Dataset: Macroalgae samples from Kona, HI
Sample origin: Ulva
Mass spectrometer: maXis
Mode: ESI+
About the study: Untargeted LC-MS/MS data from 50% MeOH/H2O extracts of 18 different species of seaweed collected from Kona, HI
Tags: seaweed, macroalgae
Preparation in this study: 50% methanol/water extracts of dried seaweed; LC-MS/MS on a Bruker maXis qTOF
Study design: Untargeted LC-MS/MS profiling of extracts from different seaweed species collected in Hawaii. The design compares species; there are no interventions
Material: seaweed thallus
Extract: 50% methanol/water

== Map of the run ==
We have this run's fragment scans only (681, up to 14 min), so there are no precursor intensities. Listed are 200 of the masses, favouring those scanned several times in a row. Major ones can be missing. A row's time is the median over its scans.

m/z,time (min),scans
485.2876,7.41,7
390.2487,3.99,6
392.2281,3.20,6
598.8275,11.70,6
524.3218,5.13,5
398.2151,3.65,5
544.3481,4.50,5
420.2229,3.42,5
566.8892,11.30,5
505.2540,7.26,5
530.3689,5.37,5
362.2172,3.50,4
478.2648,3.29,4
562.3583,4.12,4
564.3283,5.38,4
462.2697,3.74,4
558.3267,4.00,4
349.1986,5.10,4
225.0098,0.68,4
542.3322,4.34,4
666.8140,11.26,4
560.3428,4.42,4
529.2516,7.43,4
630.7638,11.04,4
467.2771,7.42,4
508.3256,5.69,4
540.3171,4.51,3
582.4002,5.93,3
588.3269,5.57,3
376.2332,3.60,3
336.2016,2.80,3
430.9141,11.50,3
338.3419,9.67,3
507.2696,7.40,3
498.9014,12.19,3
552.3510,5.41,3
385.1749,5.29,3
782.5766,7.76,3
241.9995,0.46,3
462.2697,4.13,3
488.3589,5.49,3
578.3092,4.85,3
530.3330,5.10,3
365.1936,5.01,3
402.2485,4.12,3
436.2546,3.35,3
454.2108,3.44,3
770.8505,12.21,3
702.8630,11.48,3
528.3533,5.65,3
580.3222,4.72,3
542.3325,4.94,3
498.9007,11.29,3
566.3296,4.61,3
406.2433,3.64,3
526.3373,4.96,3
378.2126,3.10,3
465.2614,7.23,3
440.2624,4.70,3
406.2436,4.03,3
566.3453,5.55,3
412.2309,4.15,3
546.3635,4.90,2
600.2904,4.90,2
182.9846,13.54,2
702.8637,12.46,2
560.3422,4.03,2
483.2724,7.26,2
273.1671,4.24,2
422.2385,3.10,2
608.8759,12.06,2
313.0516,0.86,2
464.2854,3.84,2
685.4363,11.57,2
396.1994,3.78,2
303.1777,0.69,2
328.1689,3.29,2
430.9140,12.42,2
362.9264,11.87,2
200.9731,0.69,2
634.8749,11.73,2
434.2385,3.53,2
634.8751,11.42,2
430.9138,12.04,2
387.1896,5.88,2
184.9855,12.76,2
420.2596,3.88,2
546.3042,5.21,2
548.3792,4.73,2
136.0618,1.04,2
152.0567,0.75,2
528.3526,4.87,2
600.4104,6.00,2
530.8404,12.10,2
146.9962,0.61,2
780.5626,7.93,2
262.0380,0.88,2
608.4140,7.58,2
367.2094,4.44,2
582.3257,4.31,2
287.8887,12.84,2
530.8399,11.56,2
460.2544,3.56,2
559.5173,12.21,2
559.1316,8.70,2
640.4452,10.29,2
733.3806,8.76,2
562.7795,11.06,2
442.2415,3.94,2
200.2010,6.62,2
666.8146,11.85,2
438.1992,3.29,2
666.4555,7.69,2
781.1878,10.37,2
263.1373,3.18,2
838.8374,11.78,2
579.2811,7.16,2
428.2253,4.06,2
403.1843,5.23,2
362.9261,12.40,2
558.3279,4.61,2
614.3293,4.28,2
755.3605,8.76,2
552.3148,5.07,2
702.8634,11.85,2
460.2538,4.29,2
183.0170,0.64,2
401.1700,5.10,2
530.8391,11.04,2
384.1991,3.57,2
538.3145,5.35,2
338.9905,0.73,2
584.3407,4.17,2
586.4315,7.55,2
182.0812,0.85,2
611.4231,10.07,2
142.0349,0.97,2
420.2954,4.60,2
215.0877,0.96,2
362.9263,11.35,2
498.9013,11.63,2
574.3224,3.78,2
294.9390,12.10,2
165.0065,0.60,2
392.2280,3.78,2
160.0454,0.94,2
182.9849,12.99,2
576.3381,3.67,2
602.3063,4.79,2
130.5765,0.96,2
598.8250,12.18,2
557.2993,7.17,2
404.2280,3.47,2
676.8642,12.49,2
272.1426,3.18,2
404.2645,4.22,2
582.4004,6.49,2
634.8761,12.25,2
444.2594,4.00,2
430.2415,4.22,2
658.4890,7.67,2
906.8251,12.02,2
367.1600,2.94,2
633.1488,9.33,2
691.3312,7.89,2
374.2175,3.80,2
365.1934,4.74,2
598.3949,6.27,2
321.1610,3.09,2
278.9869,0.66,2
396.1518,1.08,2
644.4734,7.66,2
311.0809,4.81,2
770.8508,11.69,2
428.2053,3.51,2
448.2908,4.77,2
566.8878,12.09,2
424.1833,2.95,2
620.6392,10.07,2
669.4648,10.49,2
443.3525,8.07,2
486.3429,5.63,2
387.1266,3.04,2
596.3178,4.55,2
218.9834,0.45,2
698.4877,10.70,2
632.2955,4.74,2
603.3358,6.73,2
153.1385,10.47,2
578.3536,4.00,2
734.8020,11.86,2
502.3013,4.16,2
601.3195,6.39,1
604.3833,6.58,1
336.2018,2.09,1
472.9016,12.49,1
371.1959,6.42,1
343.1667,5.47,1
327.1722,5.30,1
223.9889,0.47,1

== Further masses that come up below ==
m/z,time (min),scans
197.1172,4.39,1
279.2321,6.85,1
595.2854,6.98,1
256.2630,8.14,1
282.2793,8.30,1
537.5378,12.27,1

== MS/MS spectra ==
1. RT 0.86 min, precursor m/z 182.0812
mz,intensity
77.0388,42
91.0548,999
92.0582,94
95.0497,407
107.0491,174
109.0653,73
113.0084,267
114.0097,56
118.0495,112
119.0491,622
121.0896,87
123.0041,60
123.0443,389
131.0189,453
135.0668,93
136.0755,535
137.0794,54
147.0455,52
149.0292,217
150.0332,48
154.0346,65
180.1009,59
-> C9H11NO3, [M+H]+: Tyrosine or an isomer (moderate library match). NC(Cc1ccc(O)cc1)C(=O)O. Class: Organic acids and derivatives / Carboxylic acids and derivatives.
Peaks: 77.0388: C6H5+; 91.0548: C7H7+; 95.0497: C6H7O+; 107.0491: C7H7O+; 109.0653: C7H9O+; 119.0491: C8H7O+; 123.0443: C7H7O2+; 136.0755: C8H10NO+

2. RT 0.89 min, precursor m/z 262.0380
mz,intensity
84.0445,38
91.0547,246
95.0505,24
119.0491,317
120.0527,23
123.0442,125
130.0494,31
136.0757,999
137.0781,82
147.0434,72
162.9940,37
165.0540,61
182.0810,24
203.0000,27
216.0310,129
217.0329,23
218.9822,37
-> [M+H]+ of C9H11NO6S; best candidate, uncertain: tyrosine O-sulfate, NC(Cc1ccc(OS(=O)(=O)O)cc1)C(=O)O. Class: Carboxylic acids and derivatives.
Chance of each structure for C9H11NO6S [M+H]+: tyrosine O-sulfate, NC(Cc1ccc(OS(=O)(=O)O)cc1)C(=O)O (0.66); other (0.34)
Peaks: 91.0547: C7H7+; 119.0491: C8H7O+; 123.0442: C7H7O2+; 136.0757: C8H10NO+; 165.0540: C9H9O3+

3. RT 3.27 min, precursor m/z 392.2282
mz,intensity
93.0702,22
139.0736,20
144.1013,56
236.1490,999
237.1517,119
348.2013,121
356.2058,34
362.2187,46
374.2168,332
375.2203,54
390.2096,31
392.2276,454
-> Best formula C18H33NO8 as [M+H]+; not identified further.
Peaks: 144.1013: C7H14NO2+; 348.2013: C16H30NO7+; 362.2187: C17H32NO7+; 374.2168: C18H32NO7+; 392.2276: precursor

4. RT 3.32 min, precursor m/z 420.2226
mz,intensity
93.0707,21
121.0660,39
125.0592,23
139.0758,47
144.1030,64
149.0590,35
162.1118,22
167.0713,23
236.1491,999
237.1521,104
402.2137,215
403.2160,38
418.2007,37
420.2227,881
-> Formula C19H33NO9 ([M+H]+), rings plus double bonds: 4. No structure assigned.
Peaks: 139.0758: C8H11O2+; 402.2137: C19H32NO8+; 420.2227: precursor

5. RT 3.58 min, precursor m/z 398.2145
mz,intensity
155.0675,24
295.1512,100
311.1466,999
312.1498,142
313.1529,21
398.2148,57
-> A weak lead: LDGTS 8:1;O, C18H33NO7, [M+Na]+. This ion alone may not settle the call.
Peaks: 295.1512: C14H24NaO5+; 311.1466: C14H24NaO6+; 398.2148: precursor

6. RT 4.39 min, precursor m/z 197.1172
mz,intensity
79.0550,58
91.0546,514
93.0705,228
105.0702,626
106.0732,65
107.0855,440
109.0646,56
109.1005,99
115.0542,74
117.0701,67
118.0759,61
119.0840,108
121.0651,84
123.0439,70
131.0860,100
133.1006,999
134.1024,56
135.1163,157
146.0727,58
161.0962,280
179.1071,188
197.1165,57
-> Loliolide, C11H16O3, [M+H]+, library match (level 2). SMILES O=C1C=C2C(C)(C)CC(O)CC2(C)O1 Isomers are not excluded. Compound class: Benzofurans.
Peaks: 79.0550: C6H7+; 91.0546: C7H7+; 93.0705: C7H9+; 105.0702: C8H9+; 107.0855: C8H11+; 109.0646: C7H9O+; 109.1005: C8H13+; 115.0542: C9H7+; 117.0701: C9H9+; 121.0651: C8H9O+; 123.0439: C7H7O2+; 131.0860: C10H11+; 133.1006: C10H13+; 135.1163: C10H15+; 161.0962: C11H13O+; 179.1071: C11H15O2+; 197.1165: precursor

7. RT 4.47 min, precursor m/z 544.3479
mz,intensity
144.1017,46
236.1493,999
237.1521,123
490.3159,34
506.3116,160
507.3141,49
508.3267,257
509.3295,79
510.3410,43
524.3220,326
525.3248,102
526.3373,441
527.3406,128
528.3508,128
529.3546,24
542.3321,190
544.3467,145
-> Ion C28H50NO9+, likely [M+H]+ of C28H49NO9; structure open.
Peaks: 144.1017: C7H14NO2+; 508.3267: C28H46NO7+; 526.3373: C28H48NO8+; 544.3467: precursor

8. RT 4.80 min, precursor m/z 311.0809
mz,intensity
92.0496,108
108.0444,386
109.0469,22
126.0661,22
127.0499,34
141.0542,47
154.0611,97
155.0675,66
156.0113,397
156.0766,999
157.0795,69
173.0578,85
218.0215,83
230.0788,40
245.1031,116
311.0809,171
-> Likely Sulfadimethoxine, COc1cc(NS(=O)(=O)c2ccc(N)cc2)nc(OC)n1 (C12H14N4O4S, [M+H]+). Class: Benzene and substituted derivatives.
Chance of each structure for C12H14N4O4S [M+H]+: Sulfadimethoxine, COc1cc(NS(=O)(=O)c2ccc(N)cc2)nc(OC)n1 (0.79); sulphamoprine, COc1cc(OC)nc(NS(=O)(=O)c2ccc(N)cc2)n1 (0.09); Sulfadoxine, COc1ncnc(NS(=O)(=O)c2ccc(N)cc2)c1OC (0.05); other (0.07)
Peaks: 92.0496: C6H6N+ (*c1ccc(N)cc1); 108.0444: C6H6NO+; 141.0542: C7H9O3+; 154.0611: C6H8N3O2+ (*Nc1cc(OC)nc(OC)n1); 156.0113: C6H6NO2S+ (*S(=O)(=O)c1ccc(N)cc1); 156.0766: C6H10N3O2+ (*Nc1cc(OC)nc(OC)n1); 245.1031: C12H13N4O2+; 311.0809: precursor

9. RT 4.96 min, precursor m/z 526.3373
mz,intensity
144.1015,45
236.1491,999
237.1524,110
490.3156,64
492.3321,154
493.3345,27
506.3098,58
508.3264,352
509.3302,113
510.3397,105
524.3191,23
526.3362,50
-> A weak lead: LDGTS 18:4;O2, C28H47NO8, [M+H]+.
Peaks: 144.1015: C7H14NO2+; 490.3156: C28H44NO6+; 508.3264: C28H46NO7+; 526.3362: precursor

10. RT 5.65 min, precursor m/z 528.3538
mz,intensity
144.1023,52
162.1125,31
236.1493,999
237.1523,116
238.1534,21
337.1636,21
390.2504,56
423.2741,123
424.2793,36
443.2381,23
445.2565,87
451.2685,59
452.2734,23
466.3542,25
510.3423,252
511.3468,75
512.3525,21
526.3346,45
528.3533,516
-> A weak lead: LDGTS 18:3;O2, C28H49NO8, [M+H]+.
Peaks: 144.1023: C7H14NO2+; 423.2741: C24H39O6+; 451.2685: C25H39O7+; 510.3423: C28H48NO7+; 528.3533: precursor

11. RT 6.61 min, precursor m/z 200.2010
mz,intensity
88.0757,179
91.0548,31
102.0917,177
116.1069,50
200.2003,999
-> [M+H]+ of C12H25NO; a weak lead is Dodecanamide, CCCCCCCCCCCC(N)=O or something close to it.
Peaks: 88.0757: C4H10NO+; 102.0917: C5H12NO+; 116.1069: C6H14NO+; 200.2003: precursor

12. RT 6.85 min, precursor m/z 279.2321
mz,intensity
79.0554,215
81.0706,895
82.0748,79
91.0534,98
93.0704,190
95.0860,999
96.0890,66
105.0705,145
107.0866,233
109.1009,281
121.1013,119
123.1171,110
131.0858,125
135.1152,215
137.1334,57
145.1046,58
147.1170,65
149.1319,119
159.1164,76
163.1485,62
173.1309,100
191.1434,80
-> Probably FA 18:3, C18H30O2, as [M+H]+.
Peaks: 81.0706: C6H9+; 91.0534: C7H7+; 93.0704: C7H9+; 95.0860: C7H11+; 105.0705: C8H9+; 109.1009: C8H13+; 121.1013: C9H13+; 123.1171: C9H15+; 131.0858: C10H11+; 137.1334: C10H17+; 147.1170: C11H15+; 149.1319: C11H17+; 163.1485: C12H19+; 191.1434: C13H19O+

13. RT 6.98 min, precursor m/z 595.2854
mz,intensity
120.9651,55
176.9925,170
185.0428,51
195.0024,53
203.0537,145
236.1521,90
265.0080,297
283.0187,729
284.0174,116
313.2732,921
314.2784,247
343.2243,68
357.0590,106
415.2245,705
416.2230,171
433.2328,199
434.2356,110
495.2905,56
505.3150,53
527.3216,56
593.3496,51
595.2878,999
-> Probably LPI 16:0, C25H49O12P, as [M+Na]+.
Peaks: 176.9925: C3H7NaO5P+; 185.0428: C6H10NaO5+; 195.0024: C3H9NaO6P+; 265.0080: C6H11NaO8P+; 283.0187: C6H13NaO9P+; 313.2732: C19H37O3+; 343.2243: C15H36O6P+; 357.0590: C11H18O11P+; 433.2328: C19H39NaO7P+; 595.2878: precursor

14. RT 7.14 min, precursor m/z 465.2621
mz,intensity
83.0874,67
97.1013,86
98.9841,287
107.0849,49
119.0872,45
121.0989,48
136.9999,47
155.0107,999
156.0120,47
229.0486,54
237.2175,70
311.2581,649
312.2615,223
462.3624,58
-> A weak lead: LPG 16:1, C22H43O9P, [M+H-H2O]+.
Peaks: 97.1013: C7H13+; 98.9841: H4O4P+; 107.0849: C8H11+; 136.9999: C3H6O4P+; 155.0107: C3H8O5P+; 311.2581: C19H35O3+

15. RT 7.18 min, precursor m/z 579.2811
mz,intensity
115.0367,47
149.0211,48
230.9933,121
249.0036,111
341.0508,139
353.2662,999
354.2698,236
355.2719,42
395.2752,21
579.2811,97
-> Probably SQMG 16:0, C25H48O11S, as [M+Na]+.
Peaks: 115.0367: C3H8NaO3+; 341.0508: C9H18NaO10S+; 353.2662: C19H38NaO4+; 579.2811: precursor

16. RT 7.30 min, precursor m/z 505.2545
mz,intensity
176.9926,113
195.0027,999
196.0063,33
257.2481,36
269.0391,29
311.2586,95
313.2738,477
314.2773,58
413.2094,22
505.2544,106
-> Ion C22H43NaO9P+, likely [M+Na]+ of C22H43O9P; structure open. Class: Glycerophospholipids.
Peaks: 176.9926: C3H7NaO5P+; 195.0027: C3H9NaO6P+; 311.2586: C19H35O3+; 313.2738: C19H37O3+; 505.2544: precursor

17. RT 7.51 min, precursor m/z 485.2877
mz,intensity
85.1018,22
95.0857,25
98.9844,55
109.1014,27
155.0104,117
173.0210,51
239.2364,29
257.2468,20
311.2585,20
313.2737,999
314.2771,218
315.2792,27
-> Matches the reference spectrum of LPG 16:0: C22H45O9P, ion [M+H]+. Branching and the place of the chain on the backbone are not determined. Compound class: lysophosphatidylglycerol.
Peaks: 109.1014: C8H13+; 155.0104: C3H8O5P+; 173.0210: C3H10O6P+; 239.2364: C16H31O+; 257.2468: C16H33O2+; 313.2737: C19H37O3+

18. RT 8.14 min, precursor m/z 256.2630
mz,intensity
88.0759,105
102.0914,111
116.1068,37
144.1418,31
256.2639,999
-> Likely Palmitamide, CCCCCCCCCCCCCCCC(N)=O or a close isomer (C16H33NO, [M+H]+). Class: Fatty Acyls.
Peaks: 88.0759: C4H10NO+; 102.0914: C5H12NO+; 116.1068: C6H14NO+; 256.2639: precursor

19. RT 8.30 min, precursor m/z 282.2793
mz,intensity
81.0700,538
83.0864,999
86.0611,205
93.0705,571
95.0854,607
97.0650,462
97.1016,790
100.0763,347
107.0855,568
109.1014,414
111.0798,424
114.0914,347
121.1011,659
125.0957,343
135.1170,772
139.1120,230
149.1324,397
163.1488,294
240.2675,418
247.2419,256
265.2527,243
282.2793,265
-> A weak lead: FA 18:1 amide, C18H35NO, [M+H]+.
Peaks: 81.0700: C6H9+; 83.0864: C6H11+; 93.0705: C7H9+; 95.0854: C7H11+; 97.0650: C6H9O+; 97.1016: C7H13+; 100.0763: C5H10NO+; 107.0855: C8H11+; 109.1014: C8H13+; 111.0798: C7H11O+; 114.0914: C6H12NO+; 121.1011: C9H13+; 125.0957: C8H13O+; 135.1170: C10H15+; 139.1120: C9H15O+; 149.1324: C11H17+; 240.2675: C16H34N+; 247.2419: C18H31+; 265.2527: C18H33O+; 282.2793: precursor

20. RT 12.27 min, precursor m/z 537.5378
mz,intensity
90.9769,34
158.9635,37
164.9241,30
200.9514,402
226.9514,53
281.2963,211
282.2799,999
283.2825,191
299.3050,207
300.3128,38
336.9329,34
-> [M+H]+ of C34H68N2O2; a weak lead is N-[2-(hexadecanoylamino)ethyl]hexadecanamide, CCCCCCCCCCCCCCCC(=O)NCCNC(=O)CCCCCCCCCCCCCCC or something close to it. Class: Fatty Acyls.
Peaks: 281.2963: C18H37N2+; 282.2799: C18H36NO+; 299.3050: C18H39N2O+

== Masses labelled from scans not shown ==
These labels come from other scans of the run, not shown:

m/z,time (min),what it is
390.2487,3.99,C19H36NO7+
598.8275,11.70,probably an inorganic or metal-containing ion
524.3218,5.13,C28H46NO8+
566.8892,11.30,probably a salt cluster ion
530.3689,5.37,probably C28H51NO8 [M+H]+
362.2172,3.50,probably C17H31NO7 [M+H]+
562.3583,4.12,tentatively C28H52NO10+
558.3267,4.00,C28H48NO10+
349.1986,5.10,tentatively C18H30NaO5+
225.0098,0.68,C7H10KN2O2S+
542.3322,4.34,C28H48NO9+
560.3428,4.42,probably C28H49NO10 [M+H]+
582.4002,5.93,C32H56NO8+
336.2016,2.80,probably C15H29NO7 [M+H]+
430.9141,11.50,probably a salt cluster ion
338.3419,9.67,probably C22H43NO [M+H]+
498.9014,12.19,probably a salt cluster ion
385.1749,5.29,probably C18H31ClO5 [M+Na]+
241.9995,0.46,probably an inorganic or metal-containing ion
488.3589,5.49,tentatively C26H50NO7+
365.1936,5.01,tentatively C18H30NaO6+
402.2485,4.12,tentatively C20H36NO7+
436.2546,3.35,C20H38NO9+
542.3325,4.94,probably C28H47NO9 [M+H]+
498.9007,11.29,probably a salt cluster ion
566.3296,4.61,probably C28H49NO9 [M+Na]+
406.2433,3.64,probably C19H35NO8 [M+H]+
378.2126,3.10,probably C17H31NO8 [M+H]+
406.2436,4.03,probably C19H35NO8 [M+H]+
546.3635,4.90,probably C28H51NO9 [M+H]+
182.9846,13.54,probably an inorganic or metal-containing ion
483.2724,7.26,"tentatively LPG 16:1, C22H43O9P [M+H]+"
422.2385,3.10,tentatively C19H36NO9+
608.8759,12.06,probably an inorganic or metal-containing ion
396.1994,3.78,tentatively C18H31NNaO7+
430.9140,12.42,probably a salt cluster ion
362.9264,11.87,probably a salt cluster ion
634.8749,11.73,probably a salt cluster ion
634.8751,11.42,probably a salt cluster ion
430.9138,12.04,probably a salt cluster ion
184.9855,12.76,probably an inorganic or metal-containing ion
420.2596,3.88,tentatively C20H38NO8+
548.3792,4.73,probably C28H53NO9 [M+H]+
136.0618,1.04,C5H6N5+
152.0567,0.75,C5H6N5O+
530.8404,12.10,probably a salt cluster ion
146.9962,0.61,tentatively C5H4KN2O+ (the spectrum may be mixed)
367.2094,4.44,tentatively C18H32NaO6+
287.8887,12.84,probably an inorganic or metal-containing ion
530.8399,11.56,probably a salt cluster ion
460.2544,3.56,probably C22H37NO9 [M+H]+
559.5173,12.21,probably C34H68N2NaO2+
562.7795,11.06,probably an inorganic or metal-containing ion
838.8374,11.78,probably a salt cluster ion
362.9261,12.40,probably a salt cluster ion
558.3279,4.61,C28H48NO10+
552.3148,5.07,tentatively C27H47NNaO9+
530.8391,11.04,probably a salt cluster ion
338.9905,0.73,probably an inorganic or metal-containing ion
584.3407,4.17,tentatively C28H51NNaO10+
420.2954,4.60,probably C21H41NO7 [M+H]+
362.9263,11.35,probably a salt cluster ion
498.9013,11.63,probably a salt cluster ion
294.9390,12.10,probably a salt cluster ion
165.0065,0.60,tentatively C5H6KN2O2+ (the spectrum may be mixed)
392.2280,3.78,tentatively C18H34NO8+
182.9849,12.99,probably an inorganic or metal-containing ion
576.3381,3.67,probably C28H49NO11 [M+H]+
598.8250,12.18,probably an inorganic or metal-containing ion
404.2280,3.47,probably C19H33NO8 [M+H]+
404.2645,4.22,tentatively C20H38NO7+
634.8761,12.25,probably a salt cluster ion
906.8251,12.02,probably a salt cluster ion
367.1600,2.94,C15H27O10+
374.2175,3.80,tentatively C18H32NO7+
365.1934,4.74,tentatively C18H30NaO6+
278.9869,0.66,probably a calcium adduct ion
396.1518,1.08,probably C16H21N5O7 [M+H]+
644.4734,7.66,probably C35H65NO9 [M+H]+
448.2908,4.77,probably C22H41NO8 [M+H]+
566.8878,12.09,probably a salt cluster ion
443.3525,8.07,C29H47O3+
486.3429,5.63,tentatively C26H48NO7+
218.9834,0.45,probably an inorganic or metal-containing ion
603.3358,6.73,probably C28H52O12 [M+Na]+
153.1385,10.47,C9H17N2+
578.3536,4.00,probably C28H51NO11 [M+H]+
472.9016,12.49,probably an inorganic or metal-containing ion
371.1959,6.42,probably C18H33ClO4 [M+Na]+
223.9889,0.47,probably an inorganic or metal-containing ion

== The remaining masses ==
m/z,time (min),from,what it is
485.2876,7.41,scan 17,"putatively LPG 16:0, C22H45O9P [M+H]+"
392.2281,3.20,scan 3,probably C18H33NO8 [M+H]+
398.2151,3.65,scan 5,"tentatively LDGTS 8:1;O, C18H33NO7 [M+Na]+"
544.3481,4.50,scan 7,probably C28H49NO9 [M+H]+
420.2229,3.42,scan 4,probably C19H33NO9 [M+H]+
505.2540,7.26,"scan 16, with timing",probably [M+Na]+ of the molecule that gives 483.2724 (tentatively LPG 16:1)
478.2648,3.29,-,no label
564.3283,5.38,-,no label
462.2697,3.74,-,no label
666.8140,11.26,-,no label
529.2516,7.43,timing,probably [M+2Na-H]+ of the molecule that gives 485.2876 (putatively LPG 16:0)
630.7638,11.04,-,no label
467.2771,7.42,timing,probably [M+H-H2O]+ of the molecule that gives 485.2876 (putatively LPG 16:0)
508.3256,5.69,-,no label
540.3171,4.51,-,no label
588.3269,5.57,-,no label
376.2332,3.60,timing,probably [M+H]+ of the molecule that gives 398.2151 (tentatively LDGTS 8:1;O)
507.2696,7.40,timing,probably [M+Na]+ of the molecule that gives 485.2876 (putatively LPG 16:0)
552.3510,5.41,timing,probably [M+Na]+ of the molecule that gives 530.3689 (C28H51NO8)
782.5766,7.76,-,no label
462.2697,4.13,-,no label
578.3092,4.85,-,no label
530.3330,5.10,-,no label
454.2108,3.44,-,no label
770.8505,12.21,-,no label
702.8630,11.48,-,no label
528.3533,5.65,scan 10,"tentatively LDGTS 18:3;O2, C28H49NO8 [M+H]+"
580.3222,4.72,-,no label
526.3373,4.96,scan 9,"tentatively LDGTS 18:4;O2, C28H47NO8 [M+H]+"
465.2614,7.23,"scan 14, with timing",probably [M+H-H2O]+ of the molecule that gives 483.2724 (tentatively LPG 16:1)
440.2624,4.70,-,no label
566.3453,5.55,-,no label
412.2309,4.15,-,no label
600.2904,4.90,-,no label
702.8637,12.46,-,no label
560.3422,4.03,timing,probably [M+H-H2O]+ of the molecule that gives 578.3536 (C28H51NO11)
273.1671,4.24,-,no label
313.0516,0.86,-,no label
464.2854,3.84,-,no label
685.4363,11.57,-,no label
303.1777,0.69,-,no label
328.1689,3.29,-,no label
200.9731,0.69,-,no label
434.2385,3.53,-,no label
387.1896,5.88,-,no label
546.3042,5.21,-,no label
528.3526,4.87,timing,probably [M+H-H2O]+ of the molecule that gives 546.3635 (C28H51NO9)
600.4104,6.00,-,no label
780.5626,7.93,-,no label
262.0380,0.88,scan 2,"tentatively tyrosine O-sulfate, C9H11NO6S [M+H]+"
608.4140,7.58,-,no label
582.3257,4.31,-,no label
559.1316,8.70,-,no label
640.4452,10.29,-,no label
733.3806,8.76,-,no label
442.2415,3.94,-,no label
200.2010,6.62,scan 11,"tentatively Dodecanamide or an isomer, C12H25NO [M+H]+, usually a lab contaminant"
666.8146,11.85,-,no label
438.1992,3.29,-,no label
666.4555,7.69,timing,probably [M+Na]+ of the molecule that gives 644.4734 (C35H65NO9)
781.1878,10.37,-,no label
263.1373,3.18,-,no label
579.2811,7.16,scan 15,"likely SQMG 16:0, C25H48O11S [M+Na]+"
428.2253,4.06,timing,probably [M+Na]+ of the molecule that gives 406.2436 (C19H35NO8)
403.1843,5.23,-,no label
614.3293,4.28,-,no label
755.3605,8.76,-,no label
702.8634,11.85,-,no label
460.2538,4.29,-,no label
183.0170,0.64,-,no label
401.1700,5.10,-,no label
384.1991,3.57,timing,probably [M+Na]+ of the molecule that gives 362.2172 (C17H31NO7)
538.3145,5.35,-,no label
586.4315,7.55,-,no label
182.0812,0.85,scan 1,"tentatively Tyrosine or an isomer, C9H11NO3 [M+H]+"
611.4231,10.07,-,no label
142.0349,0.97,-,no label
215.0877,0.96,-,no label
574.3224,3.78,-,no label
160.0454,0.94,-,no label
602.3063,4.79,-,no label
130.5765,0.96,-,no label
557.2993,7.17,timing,probably [M+H]+ of the molecule that gives 579.2811 (likely SQMG 16:0)
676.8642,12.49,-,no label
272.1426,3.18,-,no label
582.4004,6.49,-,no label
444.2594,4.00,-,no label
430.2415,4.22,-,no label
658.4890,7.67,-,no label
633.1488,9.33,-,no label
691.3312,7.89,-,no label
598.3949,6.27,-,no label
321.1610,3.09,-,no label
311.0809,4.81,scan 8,"likely Sulfadimethoxine, C12H14N4O4S [M+H]+, often an added standard"
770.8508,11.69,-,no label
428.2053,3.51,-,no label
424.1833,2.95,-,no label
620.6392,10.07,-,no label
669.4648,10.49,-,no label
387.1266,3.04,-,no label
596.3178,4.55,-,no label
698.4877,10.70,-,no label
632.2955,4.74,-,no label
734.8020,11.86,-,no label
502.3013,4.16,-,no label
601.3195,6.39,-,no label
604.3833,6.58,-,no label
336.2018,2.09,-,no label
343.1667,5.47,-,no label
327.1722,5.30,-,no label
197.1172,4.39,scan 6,"putatively Loliolide, C11H16O3 [M+H]+"
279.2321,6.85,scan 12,"likely FA 18:3, C18H30O2 [M+H]+"
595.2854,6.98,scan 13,"likely LPI 16:0, C25H49O12P [M+Na]+"
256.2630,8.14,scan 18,"likely Palmitamide or an isomer, C16H33NO [M+H]+, usually a lab contaminant"
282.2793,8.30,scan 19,"tentatively FA 18:1 amide, C18H35NO [M+H]+, usually a lab contaminant"
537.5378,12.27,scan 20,"tentatively N-[2-(hexadecanoylamino)ethyl]hexadecanamide or an isomer, C34H68N2O2 [M+H]+, usually a lab contaminant"

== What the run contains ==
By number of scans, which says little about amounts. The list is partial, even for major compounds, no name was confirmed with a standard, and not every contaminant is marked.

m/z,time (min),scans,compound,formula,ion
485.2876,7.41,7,putatively LPG 16:0,C22H45O9P,[M+H]+
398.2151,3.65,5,tentatively LDGTS 8:1;O,C18H33NO7,[M+Na]+
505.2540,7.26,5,tentatively LPG 16:1,C22H43O9P,probably [M+Na]+
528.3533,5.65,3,tentatively LDGTS 18:3;O2,C28H49NO8,[M+H]+
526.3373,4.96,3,tentatively LDGTS 18:4;O2,C28H47NO8,[M+H]+
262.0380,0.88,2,tentatively tyrosine O-sulfate,C9H11NO6S,[M+H]+
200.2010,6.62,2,"tentatively Dodecanamide or an isomer, usually a lab contaminant",C12H25NO,[M+H]+
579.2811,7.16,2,likely SQMG 16:0,C25H48O11S,[M+Na]+
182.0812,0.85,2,tentatively Tyrosine or an isomer,C9H11NO3,[M+H]+
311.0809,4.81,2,"likely Sulfadimethoxine, often an added standard",C12H14N4O4S,[M+H]+
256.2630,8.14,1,"likely Palmitamide or an isomer, usually a lab contaminant",C16H33NO,[M+H]+
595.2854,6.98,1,likely LPI 16:0,C25H49O12P,[M+Na]+
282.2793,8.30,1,"tentatively FA 18:1 amide, usually a lab contaminant",C18H35NO,[M+H]+
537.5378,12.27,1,"tentatively N-[2-(hexadecanoylamino)ethyl]hexadecanamide or an isomer, usually a lab contaminant",C34H68N2O2,[M+H]+
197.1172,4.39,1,putatively Loliolide,C11H16O3,[M+H]+
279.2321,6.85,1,likely FA 18:3,C18H30O2,[M+H]+